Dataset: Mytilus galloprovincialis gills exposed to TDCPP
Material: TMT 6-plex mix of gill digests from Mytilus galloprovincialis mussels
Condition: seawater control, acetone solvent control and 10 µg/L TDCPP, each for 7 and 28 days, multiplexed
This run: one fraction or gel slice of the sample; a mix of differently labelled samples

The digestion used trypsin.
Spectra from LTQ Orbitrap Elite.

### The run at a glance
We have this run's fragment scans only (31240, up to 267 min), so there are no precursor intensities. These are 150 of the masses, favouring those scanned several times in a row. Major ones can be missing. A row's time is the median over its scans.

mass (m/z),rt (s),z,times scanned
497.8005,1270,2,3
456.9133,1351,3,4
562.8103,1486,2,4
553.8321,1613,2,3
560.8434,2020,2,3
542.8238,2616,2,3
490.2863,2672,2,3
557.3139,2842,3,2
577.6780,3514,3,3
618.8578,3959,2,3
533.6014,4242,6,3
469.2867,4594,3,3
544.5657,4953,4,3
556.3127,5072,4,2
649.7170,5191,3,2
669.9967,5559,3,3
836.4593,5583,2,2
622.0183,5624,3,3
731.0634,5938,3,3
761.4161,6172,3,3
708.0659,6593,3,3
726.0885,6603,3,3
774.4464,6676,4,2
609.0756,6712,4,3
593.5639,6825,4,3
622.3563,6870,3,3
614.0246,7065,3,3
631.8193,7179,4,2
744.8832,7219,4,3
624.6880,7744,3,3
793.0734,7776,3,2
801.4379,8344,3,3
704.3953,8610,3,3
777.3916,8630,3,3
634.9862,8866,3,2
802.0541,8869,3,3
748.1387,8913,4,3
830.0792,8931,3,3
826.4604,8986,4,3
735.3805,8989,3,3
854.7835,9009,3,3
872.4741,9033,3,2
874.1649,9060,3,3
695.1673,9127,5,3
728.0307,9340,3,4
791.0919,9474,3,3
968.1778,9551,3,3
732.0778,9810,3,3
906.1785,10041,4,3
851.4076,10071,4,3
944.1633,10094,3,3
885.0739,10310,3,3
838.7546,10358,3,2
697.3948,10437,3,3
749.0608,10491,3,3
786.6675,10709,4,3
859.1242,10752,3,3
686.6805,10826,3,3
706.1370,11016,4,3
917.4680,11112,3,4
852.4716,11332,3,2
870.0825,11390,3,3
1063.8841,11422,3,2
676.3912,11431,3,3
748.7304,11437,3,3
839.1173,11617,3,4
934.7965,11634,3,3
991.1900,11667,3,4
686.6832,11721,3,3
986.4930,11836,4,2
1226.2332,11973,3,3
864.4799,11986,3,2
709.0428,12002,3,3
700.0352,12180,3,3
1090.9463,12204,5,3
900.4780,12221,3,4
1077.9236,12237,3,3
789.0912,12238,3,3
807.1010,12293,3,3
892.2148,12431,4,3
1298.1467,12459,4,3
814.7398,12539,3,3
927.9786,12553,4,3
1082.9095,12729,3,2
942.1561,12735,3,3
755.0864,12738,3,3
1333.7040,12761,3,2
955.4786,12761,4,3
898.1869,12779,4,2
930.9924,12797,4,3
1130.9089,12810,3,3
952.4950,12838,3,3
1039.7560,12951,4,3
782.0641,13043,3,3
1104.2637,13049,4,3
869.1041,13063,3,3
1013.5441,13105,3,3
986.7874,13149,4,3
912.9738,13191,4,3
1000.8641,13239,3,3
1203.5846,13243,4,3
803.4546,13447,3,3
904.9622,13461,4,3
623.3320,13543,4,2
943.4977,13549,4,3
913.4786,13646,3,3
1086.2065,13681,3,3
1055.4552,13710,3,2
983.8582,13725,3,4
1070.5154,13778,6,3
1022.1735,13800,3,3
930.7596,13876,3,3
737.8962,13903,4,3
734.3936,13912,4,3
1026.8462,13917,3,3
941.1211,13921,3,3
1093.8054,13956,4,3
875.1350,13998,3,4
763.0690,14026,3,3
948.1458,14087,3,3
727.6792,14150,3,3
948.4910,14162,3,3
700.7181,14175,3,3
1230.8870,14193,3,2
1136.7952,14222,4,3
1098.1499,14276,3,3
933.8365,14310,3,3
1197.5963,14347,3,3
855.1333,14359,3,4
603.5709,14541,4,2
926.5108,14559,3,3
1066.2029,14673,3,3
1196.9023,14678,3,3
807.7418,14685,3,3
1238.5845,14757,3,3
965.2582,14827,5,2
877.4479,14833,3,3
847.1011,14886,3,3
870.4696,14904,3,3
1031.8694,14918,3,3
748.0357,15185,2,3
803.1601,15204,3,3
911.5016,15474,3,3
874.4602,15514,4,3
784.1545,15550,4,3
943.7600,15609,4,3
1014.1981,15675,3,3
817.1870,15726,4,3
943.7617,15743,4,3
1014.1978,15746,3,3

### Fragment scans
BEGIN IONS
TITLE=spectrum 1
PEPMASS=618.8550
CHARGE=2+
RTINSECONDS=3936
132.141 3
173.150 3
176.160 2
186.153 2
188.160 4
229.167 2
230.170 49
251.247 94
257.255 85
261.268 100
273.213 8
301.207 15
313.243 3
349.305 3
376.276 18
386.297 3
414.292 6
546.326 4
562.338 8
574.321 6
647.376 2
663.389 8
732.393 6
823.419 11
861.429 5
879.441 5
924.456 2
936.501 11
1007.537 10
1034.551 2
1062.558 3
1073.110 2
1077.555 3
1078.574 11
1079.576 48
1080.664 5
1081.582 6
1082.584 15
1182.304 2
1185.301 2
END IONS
Best match: [+229.1629]-ALC[+57.0215]TGEK[+229.1629], 0.99
Source protein: Peptidyl-prolyl cis-trans isomerase (MGAL_10B026660, A0A8B6BIH5)
Explained peaks: [(230.170, "intact tag"), (376.276, "y1"), (301.207, "b1"), (823.419, "y5"), (936.501, "y6"), (562.338, "y3"), (273.213, "a1"), (663.389, "y4"), (574.321, "b3"), (732.393, "b5"), (414.292, "b2"), (861.429, "b6"), (546.326, "a3"), (386.297, "a2")]

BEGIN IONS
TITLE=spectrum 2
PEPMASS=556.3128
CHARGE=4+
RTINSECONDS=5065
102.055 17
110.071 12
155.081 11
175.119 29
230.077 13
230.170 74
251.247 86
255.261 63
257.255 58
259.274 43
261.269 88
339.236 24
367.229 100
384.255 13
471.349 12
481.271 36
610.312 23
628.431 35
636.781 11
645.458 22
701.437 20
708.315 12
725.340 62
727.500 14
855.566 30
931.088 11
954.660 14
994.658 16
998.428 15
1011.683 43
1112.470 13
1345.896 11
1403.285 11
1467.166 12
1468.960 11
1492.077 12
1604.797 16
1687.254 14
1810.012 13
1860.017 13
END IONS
Best match: [+229.1629]-HNEDTGDNVGPLVLK[+229.1629]R, 0.99
Source protein: Iron-binding zinc finger CDGSH type domain-containing protein (MGAL_10B014456, A0A8B6HPM6)
Explained peaks: [(367.229, "b1"), (230.170, "intact tag"), (725.340, "b4"), (1011.683, "y7"), (481.271, "b2"), (628.431, "y3-NH3"), (175.119, "y1"), (339.236, "a1"), (610.312, "b3"), (645.458, "y3"), (102.055, "immonium E"), (994.658, "y7-NH3"), (998.428, "b7"), (727.500, "y4-NH3"), (954.660, "y6"), (1112.470, "b8"), (230.077, "internal DN"), (110.071, "immonium H"), (708.315, "b4-NH3"), (471.349, "internal LK[+229.1629]"), (155.081, "internal GP")]

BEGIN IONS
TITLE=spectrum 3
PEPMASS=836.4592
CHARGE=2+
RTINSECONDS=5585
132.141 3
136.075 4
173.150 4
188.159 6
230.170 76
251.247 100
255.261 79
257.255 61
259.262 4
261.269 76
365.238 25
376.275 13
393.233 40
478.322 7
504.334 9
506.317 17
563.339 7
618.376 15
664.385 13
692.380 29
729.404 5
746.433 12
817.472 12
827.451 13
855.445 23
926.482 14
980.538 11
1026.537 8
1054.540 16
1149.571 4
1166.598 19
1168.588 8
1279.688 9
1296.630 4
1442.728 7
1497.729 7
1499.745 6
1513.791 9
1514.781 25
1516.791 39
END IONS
Best match: [+229.1629]-YIGEYAQNQK[+229.1629], 0.99
Source protein: Radial spoke head 1 homolog (MGAL_10B001811, A0A8B6D4J4)
Explained peaks: [(230.170, "intact tag"), (393.233, "b1"), (692.380, "b4"), (365.238, "a1"), (855.445, "b5"), (1166.598, "y8"), (506.317, "b2"), (1054.540, "b7"), (618.376, "y3"), (926.482, "b6"), (376.275, "y1"), (664.385, "a4"), (827.451, "precursor-H2O++"), (817.472, "y5"), (746.433, "y4"), (980.538, "y6"), (504.334, "y2"), (1279.688, "y9"), (1168.588, "b8"), (478.322, "a2"), (563.339, "b3"), (729.404, "y4-NH3"), (136.075, "immonium Y"), (1296.630, "b9"), (1149.571, "y8-NH3")]

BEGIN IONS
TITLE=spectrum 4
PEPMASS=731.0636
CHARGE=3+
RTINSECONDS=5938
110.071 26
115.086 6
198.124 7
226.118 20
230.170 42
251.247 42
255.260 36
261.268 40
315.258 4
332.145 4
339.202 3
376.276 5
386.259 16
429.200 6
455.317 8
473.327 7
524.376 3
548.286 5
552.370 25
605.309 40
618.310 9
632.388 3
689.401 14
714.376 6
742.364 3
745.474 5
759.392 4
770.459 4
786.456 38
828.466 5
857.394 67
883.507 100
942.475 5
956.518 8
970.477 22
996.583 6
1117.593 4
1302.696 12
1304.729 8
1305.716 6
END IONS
Best match: [+229.1629]-SSGSGHDLPQLPPK[+229.1629]PSE, 0.99
Source protein: Uncharacterized protein (AM593_04984, A0A3R5Q1G5)
Explained peaks: [(883.507, "y6"), (857.394, "b7"), (230.170, "intact tag"), (605.309, "b5"), (786.456, "y5"), (110.071, "immonium H"), (552.370, "internal PPK[+229.1629]"), (970.477, "b8"), (226.118, "internal PQ"), (689.401, "y4"), (455.317, "internal PK[+229.1629]"), (198.124, "internal PQ-CO"), (714.376, "a6"), (429.200, "b7++"), (996.583, "y7"), (548.286, "b4"), (332.145, "y3"), (339.202, "internal LPQ"), (742.364, "b6")]

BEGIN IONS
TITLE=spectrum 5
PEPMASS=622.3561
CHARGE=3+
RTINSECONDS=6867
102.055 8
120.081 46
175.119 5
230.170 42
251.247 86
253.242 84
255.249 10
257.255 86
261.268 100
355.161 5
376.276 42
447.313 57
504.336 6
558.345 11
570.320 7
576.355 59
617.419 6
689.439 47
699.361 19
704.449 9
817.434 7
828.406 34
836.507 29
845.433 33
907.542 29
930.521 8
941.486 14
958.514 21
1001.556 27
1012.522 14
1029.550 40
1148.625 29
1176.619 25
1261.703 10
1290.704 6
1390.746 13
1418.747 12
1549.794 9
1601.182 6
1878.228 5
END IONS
Best match: [+229.1629]-SRNEEIAFLEAK[+229.1629], 0.99
Source protein: Afadin (MGAL_10B075849, A0A8B6HJJ4)
Explained peaks: [(576.355, "y3"), (447.313, "y2"), (689.439, "y4"), (120.081, "immonium F"), (376.276, "y1"), (230.170, "intact tag"), (1029.550, "b7"), (828.406, "b5-NH3"), (845.433, "b5"), (836.507, "y5"), (1148.625, "a8"), (907.542, "y6"), (1001.556, "a7"), (1176.619, "b8"), (958.514, "b6"), (699.361, "b4-NH3"), (1012.522, "b7-NH3"), (941.486, "b6-NH3"), (1390.746, "a10"), (1418.747, "b10"), (558.345, "y3-H2O"), (930.521, "a6"), (102.055, "immonium E"), (817.434, "a5"), (570.320, "b3-NH3")]

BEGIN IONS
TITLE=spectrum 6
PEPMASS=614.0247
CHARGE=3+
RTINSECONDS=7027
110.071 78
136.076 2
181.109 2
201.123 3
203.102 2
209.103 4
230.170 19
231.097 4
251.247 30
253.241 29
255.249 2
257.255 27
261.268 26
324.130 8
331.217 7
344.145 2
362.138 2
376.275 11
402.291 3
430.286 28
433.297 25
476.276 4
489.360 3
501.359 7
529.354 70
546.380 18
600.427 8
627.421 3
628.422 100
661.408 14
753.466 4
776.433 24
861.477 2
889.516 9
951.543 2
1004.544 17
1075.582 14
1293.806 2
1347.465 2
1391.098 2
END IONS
Best match: [+229.1629]-TVVVHADIDDLGK[+229.1629], 0.99
Source protein: superoxide dismutase (MGAL_10B067307, A0A8B6HN15)
Explained peaks: [(628.422, "b4"), (110.071, "immonium H"), (529.354, "b3"), (430.286, "b2"), (433.297, "y2"), (776.433, "y5"), (230.170, "intact tag"), (546.380, "y3"), (1004.544, "y7"), (661.408, "y4"), (1075.582, "y8"), (376.275, "y1"), (889.516, "y6"), (324.130, "internal HAD"), (600.427, "a4"), (331.217, "b1"), (501.359, "a3"), (209.103, "internal HA"), (476.276, "b7++"), (402.291, "a2"), (181.109, "internal HA-CO"), (344.145, "internal DID"), (951.543, "b7")]

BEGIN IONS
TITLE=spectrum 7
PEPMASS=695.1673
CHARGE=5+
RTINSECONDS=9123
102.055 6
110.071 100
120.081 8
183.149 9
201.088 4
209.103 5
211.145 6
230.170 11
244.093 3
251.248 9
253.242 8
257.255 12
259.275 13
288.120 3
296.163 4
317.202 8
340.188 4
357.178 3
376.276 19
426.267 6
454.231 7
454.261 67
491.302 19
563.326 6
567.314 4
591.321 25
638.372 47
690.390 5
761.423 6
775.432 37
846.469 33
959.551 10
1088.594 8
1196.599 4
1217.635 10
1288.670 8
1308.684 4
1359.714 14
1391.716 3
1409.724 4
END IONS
Best match: [+229.1629]-SHHVAFSAELTHPIENIAAEEIAHFDK[+229.1629], 0.99
Source protein: Putative C1q domain containing protein MgC1q6 (MgC1q6, F0V443)
Explained peaks: [(110.071, "immonium H"), (454.261, "b2"), (638.372, "y3"), (775.432, "y4"), (846.469, "y5"), (591.321, "b3"), (491.302, "y2"), (376.276, "y1"), (1359.714, "y10"), (230.170, "intact tag"), (959.551, "y6"), (1217.635, "y8"), (183.149, "internal PI-CO"), (1288.670, "y9"), (317.202, "b1"), (120.081, "immonium F"), (1088.594, "y7"), (454.231, "internal PIEN"), (426.267, "a2"), (211.145, "internal PI"), (761.423, "b5"), (102.055, "immonium E"), (563.326, "a3"), (690.390, "b4"), (209.103, "internal AH"), (296.163, "b3++"), (1308.684, "b10"), (340.188, "internal PIE"), (567.314, "internal PIENI"), (201.088, "internal AE"), (1391.716, "y23++"), (288.120, "internal SAE"), (244.093, "internal EN"), (357.178, "internal IEN")]

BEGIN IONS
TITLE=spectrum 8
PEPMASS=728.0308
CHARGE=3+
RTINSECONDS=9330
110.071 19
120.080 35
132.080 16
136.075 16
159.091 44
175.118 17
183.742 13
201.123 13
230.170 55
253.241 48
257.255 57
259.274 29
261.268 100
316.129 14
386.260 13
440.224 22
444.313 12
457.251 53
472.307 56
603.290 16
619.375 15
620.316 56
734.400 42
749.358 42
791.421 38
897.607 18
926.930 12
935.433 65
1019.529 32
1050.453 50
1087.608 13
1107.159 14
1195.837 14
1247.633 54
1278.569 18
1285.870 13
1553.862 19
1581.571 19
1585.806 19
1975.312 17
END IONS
Best match: NK[+229.1629]FDGLDLDWEYPANR, 0.99
Source protein: Chitinase (MGAL_10B011219, A0A8B6E560)
Explained peaks: [(935.433, "y7"), (472.307, "b2"), (620.316, "y5"), (230.170, "intact tag"), (1247.633, "b9"), (457.251, "y4"), (1050.453, "y8"), (159.091, "immonium W"), (749.358, "y6"), (734.400, "b4"), (791.421, "b5"), (120.080, "immonium F"), (1019.529, "b7"), (440.224, "y4-NH3"), (1278.569, "y10"), (175.118, "y1"), (136.075, "immonium Y"), (603.290, "y5-NH3"), (619.375, "b3"), (316.129, "internal WE"), (444.313, "a2")]

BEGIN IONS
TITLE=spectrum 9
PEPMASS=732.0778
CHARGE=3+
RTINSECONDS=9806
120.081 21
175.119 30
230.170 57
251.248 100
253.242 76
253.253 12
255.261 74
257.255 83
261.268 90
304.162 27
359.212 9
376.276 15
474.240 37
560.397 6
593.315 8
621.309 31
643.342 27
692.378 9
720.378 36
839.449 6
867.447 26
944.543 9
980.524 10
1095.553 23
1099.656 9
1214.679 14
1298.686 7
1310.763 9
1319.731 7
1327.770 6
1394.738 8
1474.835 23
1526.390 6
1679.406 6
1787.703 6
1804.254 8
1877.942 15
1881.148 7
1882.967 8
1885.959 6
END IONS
Best match: [+229.1629]-EDFVFIDK[+229.1629]VPLEER, 0.99
Source protein: Heterogeneous nuclear ribonucleoprotein U-like protein 1 (MGAL_10B089237, A0A8B6GMB0)
Explained peaks: [(230.170, "intact tag"), (474.240, "b2"), (720.378, "b4"), (621.309, "b3"), (175.119, "y1"), (304.162, "y2"), (643.342, "y5"), (867.447, "b5"), (1474.835, "y10"), (1095.553, "b7"), (120.081, "immonium F"), (1214.679, "y8"), (980.524, "b6"), (359.212, "b1"), (692.378, "a4"), (1310.763, "y9-NH3"), (1099.656, "y7"), (593.315, "a3"), (839.449, "a5"), (1327.770, "y9")]

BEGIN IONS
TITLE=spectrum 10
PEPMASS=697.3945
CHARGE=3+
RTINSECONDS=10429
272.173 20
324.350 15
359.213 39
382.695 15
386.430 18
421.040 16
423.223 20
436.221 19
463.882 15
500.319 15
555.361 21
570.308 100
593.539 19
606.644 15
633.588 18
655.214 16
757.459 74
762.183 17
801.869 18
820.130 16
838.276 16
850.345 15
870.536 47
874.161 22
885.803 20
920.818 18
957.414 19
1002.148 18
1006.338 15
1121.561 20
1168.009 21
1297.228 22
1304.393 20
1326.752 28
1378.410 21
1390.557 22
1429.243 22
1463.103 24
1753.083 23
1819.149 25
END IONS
Best match: [+229.1629]-EPNPPIDEVITTGIIPR, 0.99
Source protein: Importin subunit alpha (MGAL_10B011158, A0A8B6EZB4)
Explained peaks: [(570.308, "b3"), (757.459, "y7"), (870.536, "y8"), (359.213, "b1"), (1326.752, "y12"), (555.361, "y5"), (1121.561, "b8"), (272.173, "y2"), (423.223, "internal PPID")]

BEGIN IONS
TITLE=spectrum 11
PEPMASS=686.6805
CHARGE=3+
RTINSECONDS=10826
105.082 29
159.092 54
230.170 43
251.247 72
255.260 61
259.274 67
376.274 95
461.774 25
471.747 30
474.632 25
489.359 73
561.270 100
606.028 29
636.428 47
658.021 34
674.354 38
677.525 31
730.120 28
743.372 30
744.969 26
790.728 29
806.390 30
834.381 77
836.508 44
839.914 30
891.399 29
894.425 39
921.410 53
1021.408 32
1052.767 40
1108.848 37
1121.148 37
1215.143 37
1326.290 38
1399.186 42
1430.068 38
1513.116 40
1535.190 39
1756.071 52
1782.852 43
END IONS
Best match: [+229.1629]-TDDIC[+57.0215]SWDAEFLK[+229.1629], 0.99
Source protein: S-phase kinase-associated protein 1 (MGAL_10B091000, A0A8B6F7R2)
Explained peaks: [(561.270, "b3"), (376.274, "y1"), (834.381, "b5"), (489.359, "y2"), (159.092, "immonium W"), (921.410, "b6"), (636.428, "y3"), (836.508, "y5"), (230.170, "intact tag"), (674.354, "b4"), (806.390, "a5")]

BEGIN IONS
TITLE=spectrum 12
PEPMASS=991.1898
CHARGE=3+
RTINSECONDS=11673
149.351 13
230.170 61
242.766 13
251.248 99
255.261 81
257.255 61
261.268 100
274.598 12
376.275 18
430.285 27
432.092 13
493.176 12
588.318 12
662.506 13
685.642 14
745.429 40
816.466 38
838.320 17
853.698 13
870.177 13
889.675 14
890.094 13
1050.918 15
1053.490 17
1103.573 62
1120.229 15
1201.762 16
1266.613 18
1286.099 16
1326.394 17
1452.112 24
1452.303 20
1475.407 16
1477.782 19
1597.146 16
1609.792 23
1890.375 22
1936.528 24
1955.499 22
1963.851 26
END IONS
Best match: [+229.1629]-SISVEAATDIFMGLDDNK[+229.1629]DDK[+229.1629], 0.90
Source protein: Sulfhydryl light chain (MGAL_10B003648, A0A8B6FBT9)
Explained peaks: [(1103.573, "b9"), (230.170, "intact tag"), (745.429, "b5"), (816.466, "b6"), (430.285, "b2"), (1477.782, "y9"), (376.275, "y1"), (588.318, "y3-H2O")]

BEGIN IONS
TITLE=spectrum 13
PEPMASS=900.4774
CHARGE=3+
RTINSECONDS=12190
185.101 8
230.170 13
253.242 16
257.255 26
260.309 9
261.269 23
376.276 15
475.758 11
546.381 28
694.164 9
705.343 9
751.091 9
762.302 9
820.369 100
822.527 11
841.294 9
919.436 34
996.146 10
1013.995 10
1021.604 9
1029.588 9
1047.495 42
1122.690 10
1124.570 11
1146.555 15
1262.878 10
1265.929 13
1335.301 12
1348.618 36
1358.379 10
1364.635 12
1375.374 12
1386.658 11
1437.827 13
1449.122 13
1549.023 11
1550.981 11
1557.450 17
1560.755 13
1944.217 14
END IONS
Best match: [+229.1629]-WSSDDVQVSDISLTDYIAVK[+229.1629], 0.90
Source protein: Small subunit ribosomal protein S5e (MGAL_10B090487, A0A8B6CES0)
Explained peaks: [(820.369, "b5"), (1047.495, "b7"), (1348.618, "b10"), (919.436, "b6"), (546.381, "y3"), (376.276, "y1"), (1146.555, "b8"), (230.170, "intact tag"), (822.527, "y5"), (705.343, "b4")]

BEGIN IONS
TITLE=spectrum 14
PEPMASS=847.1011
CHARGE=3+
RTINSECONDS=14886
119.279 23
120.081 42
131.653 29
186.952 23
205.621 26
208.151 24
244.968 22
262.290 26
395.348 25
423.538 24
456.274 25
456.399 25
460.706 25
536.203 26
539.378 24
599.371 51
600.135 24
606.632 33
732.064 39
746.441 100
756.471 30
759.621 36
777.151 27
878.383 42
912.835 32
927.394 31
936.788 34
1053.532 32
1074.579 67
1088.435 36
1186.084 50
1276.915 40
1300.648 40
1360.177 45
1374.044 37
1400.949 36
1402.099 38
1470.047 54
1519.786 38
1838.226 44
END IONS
Best match: [+229.1629]-QIQFVNDIVDFLDVGSDETR, 0.60; else anything else, 0.40
Source protein: VWFA domain-containing protein (MGAL_10B052808, A0A8B6CB10), if the peptide is right
Explained peaks: [(746.441, "b4"), (1074.579, "b7"), (599.371, "b3"), (120.081, "immonium F"), (878.383, "y8")]

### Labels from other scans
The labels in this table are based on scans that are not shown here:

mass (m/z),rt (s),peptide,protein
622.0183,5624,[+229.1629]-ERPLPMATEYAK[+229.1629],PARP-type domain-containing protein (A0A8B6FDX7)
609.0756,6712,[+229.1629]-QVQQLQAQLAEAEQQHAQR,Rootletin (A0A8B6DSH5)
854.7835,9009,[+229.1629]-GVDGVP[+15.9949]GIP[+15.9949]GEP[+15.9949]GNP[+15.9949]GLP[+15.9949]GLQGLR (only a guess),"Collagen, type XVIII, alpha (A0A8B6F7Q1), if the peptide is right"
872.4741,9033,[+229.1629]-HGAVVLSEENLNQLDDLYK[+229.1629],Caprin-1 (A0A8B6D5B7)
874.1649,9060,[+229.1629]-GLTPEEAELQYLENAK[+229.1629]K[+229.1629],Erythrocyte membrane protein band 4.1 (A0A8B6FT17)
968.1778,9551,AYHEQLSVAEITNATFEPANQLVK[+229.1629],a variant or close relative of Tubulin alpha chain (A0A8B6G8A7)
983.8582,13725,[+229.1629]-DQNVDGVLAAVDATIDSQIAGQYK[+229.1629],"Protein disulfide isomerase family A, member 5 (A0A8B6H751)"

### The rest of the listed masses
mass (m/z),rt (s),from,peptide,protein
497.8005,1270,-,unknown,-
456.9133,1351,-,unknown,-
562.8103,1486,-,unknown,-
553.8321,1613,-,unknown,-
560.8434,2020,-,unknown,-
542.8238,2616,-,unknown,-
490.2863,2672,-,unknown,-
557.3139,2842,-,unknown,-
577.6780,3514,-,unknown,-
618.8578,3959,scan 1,[+229.1629]-ALC[+57.0215]TGEK[+229.1629],Peptidyl-prolyl cis-trans isomerase (A0A8B6BIH5)
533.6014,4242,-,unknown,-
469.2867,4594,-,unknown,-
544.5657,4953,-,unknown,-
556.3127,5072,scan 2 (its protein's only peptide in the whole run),[+229.1629]-HNEDTGDNVGPLVLK[+229.1629]R,Iron-binding zinc finger CDGSH type domain-containing protein (A0A8B6HPM6) (rests on one peptide)
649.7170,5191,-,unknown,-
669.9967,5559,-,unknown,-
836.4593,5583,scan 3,[+229.1629]-YIGEYAQNQK[+229.1629],Radial spoke head 1 homolog (A0A8B6D4J4)
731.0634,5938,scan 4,[+229.1629]-SSGSGHDLPQLPPK[+229.1629]PSE,Uncharacterized protein (A0A3R5Q1G5)
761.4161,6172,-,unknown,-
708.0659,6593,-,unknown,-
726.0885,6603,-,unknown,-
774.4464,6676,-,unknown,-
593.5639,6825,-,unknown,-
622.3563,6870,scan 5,[+229.1629]-SRNEEIAFLEAK[+229.1629],Afadin (A0A8B6HJJ4)
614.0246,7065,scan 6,[+229.1629]-TVVVHADIDDLGK[+229.1629],superoxide dismutase (A0A8B6HN15)
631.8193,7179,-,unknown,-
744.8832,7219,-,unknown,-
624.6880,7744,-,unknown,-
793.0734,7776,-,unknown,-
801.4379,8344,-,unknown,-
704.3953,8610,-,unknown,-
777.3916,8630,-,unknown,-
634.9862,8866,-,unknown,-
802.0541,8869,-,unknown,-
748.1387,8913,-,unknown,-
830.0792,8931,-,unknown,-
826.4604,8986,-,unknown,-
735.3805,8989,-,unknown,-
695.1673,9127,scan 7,[+229.1629]-SHHVAFSAELTHPIENIAAEEIAHFDK[+229.1629],MgC1q6
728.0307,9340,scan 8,NK[+229.1629]FDGLDLDWEYPANR,Chitinase (A0A8B6E560)
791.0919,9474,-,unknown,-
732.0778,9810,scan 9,[+229.1629]-EDFVFIDK[+229.1629]VPLEER,Heterogeneous nuclear ribonucleoprotein U-like protein 1 (A0A8B6GMB0)
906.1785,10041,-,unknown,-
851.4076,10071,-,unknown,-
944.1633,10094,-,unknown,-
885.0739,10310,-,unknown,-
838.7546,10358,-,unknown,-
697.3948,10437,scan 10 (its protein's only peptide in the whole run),[+229.1629]-EPNPPIDEVITTGIIPR,Importin subunit alpha (A0A8B6EZB4) (rests on one peptide)
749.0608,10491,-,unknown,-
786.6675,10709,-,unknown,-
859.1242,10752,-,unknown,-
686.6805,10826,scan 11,[+229.1629]-TDDIC[+57.0215]SWDAEFLK[+229.1629],S-phase kinase-associated protein 1 (A0A8B6F7R2)
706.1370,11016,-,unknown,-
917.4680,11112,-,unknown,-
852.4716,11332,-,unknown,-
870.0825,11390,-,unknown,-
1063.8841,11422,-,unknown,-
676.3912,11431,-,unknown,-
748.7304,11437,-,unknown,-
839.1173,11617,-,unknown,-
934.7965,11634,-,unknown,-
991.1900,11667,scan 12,[+229.1629]-SISVEAATDIFMGLDDNK[+229.1629]DDK[+229.1629],Sulfhydryl light chain (A0A8B6FBT9)
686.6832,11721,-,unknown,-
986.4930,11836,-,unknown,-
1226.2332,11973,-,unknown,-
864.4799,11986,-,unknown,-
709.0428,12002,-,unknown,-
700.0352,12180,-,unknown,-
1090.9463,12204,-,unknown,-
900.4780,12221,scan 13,[+229.1629]-WSSDDVQVSDISLTDYIAVK[+229.1629],Small subunit ribosomal protein S5e (A0A8B6CES0)
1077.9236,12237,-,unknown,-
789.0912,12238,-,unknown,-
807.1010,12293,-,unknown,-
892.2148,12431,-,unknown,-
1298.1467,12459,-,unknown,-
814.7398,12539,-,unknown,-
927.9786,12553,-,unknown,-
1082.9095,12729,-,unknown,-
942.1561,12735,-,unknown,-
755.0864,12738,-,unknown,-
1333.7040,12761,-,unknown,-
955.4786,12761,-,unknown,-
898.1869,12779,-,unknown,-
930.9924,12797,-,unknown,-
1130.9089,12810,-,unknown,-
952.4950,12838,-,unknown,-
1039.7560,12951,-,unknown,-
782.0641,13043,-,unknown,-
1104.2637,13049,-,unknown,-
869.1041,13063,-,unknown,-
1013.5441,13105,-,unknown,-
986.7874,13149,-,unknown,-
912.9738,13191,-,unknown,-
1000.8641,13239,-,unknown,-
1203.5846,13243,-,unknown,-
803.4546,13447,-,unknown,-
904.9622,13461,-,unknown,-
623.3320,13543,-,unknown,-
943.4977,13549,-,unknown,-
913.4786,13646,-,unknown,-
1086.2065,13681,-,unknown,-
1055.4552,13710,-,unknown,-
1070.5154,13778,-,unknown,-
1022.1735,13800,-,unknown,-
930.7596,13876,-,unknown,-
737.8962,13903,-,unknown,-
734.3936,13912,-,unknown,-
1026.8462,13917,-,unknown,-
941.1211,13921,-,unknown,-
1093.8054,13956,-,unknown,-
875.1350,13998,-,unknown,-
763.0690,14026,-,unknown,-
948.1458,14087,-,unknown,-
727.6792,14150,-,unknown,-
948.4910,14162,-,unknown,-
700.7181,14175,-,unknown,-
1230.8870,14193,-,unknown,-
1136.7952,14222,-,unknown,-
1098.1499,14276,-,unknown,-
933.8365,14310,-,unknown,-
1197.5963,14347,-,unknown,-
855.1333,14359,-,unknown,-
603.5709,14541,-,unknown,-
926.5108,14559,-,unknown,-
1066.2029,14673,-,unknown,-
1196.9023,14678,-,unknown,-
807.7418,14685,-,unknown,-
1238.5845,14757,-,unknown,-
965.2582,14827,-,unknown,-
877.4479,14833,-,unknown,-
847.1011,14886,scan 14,[+229.1629]-QIQFVNDIVDFLDVGSDETR (uncertain),"VWFA domain-containing protein (A0A8B6CB10), if the peptide is right"
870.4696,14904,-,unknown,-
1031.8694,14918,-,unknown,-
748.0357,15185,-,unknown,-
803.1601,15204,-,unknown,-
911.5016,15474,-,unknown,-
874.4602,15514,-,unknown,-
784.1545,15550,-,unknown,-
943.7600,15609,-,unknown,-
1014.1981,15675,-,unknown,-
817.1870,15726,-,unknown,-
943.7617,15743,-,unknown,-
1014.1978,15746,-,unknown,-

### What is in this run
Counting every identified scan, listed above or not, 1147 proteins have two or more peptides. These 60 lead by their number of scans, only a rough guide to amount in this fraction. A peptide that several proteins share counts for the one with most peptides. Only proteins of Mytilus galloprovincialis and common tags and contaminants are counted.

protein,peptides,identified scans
"Rootletin (MGAL_10B030738, A0A8B6DTX0)",61,83
"Tubulin beta chain (MGAL_10B061204, A0A8B6FTF9)",21,62
"Collagen, type VI, alpha (MGAL_10B022863, A0A8B6H779)",45,50
"Tubulin alpha chain (MGAL_10B003789, A0A8B6G8A7)",16,49
"Spectrin alpha (MGAL_10B045158, A0A8B6D980)",40,46
"Uncharacterized protein (MGAL_10B077567, A0A8B6HIV7)",36,46
"Actin (MGAL_10B092169A, A0A8B6GYR0)",28,45
"Myosin heavy chain (MGAL_10B062845, A0A8B6EPW8)",36,41
"Myosin heavy chain (MHC, Q9U0S7)",34,41
"Putative C1q domain containing protein MgC1q6 (MgC1q6, F0V443)",13,41
"Calponin-homology (CH) domain-containing protein (MGAL_10B092334B, A0A8B6CDM1)",35,39
"Dynein heavy chain, axonemal (MGAL_10B063050, A0A8B6DPS1)",28,34
"SCO-spondin (MGAL_10B040589, A0A8B6DPQ0)",26,32
"Endoplasmic reticulum chaperone BIP (MGAL_10B043700, A0A8B6DZ82)",23,31
"Major vault protein (MGAL_10B062589, A0A8B6C847)",20,25
"Uncharacterized protein (MGAL_10B067132, A0A8B6CIF8)",20,25
"Mitochondria-eating protein (MGAL_10B062351, A0A8B6E895)",19,25
"ATP synthase subunit alpha (MGAL_10B056553, A0A8B6CRC1)",17,25
"Uncharacterized protein (MGAL_10B032120, A0A8B6CYA5)",16,24
Tropomyosin (P91958),21,23
"Spectrin beta chain (MGAL_10B079156, A0A8B6DFY0)",21,22
"Heat shock protein 90kDa beta (MGAL_10B072105, A0A8B6BR27)",20,22
"Clathrin heavy chain (MGAL_10B026917, A0A8B6GYC9)",20,21
"Tektin (MGAL_10B089700, A0A8B6FPY5)",16,21
"Dynein heavy chain, axonemal (MGAL_10B085544, A0A8B6FT09)",19,20
"Heat shock 70kDa protein 1/8 (MGAL_10B072421, A0A8B6E734)",16,20
"Radixin (MGAL_10B004859, A0A8B6D723)",16,20
"EF-hand domain-containing protein (MGAL_10B074860, A0A8B6GHU1)",16,20
"Tektin (MGAL_10B026084, A0A8B6GHQ1)",15,20
Isocitrate dehydrogenase [NADP] (I1VYX4),14,20
"ATP synthase subunit beta (MGAL_10B034457, A0A8B6H7T7)",11,20
"Creatine kinase (MGAL_10B039074, A0A8B6G3F1)",14,19
"Tektin (MGAL_10B037938, A0A8B6HQ37)",13,19
"Protein disulfide-isomerase (MGAL_10B011470, A0A8B6EJ02)",14,18
Paramyosin (O96064),12,18
"Plastin-3 (MGAL_10B016256, A0A8B6C763)",14,17
"Heterogeneous nuclear ribonucleoprotein R (MGAL_10B033442, A0A8B6EPK5)",14,17
"Thymosin beta (MGAL_10B004180, A0A8B6DFA7)",14,17
"Transglutaminase-like domain-containing protein (MGAL_10B086807, A0A8B6H439)",13,17
"Cilia- and flagella-associated protein 52 (MGAL_10B001366, A0A8B6F1U6)",13,17
"Uncharacterized protein (MGAL_10B086790, A0A8B6C5U0)",11,17
"Spectrin beta (MGAL_10B018928, A0A8B6F9T9)",15,16
"Golgin subfamily B member 1 (MGAL_10B045670, A0A8B6HT29)",15,16
"Fibrillin 1 (MGAL_10B036187, A0A8B6GUZ8)",12,16
"Actin-modulator (MGAL_10B082711, A0A8B6HGI4)",11,16
"Heparan sulfate proteoglycan 2 (Perlecan) (MGAL_10B082162, A0A8B6H9R0)",14,15
"Talin (MGAL_10B081162, A0A8B6F0P5)",14,15
"EF-hand domain-containing protein 1 (MGAL_10B034900, A0A8B6DR40)",13,15
"Heat shock protein 90 (hsp90-2, C0Z203)",12,15
"Tektin (MGAL_10B025588, A0A8B6GPN2)",11,15
"Actinin alpha (MGAL_10B074205, A0A8B6H3U1)",10,15
"ADP/ATP translocase (MGAL_10B012675, A0A8B6GV47)",8,15
"Hemicentin (MGAL_10B052986, A0A8B6GHQ6)",13,14
"Dynein heavy chain, axonemal (MGAL_10B002920, A0A8B6BVQ6)",13,14
"Ribosome-binding protein 1 (MGAL_10B058790, A0A8B6D0G8)",13,14
"T-complex protein 1 subunit gamma (MGAL_10B045518, A0A8B6E7D7)",12,14
"IF rod domain-containing protein (MGAL_10B045472, A0A8B6FYZ0)",11,14
"Enolase (MGAL_10B060766, A0A8B6C2P9)",10,14
"Glyceraldehyde-3-phosphate dehydrogenase (MGAL_10B004219, A0A8B6DZ81)",9,14
"Uncharacterized protein (MGAL_10B054671, A0A8B6E647)",13,13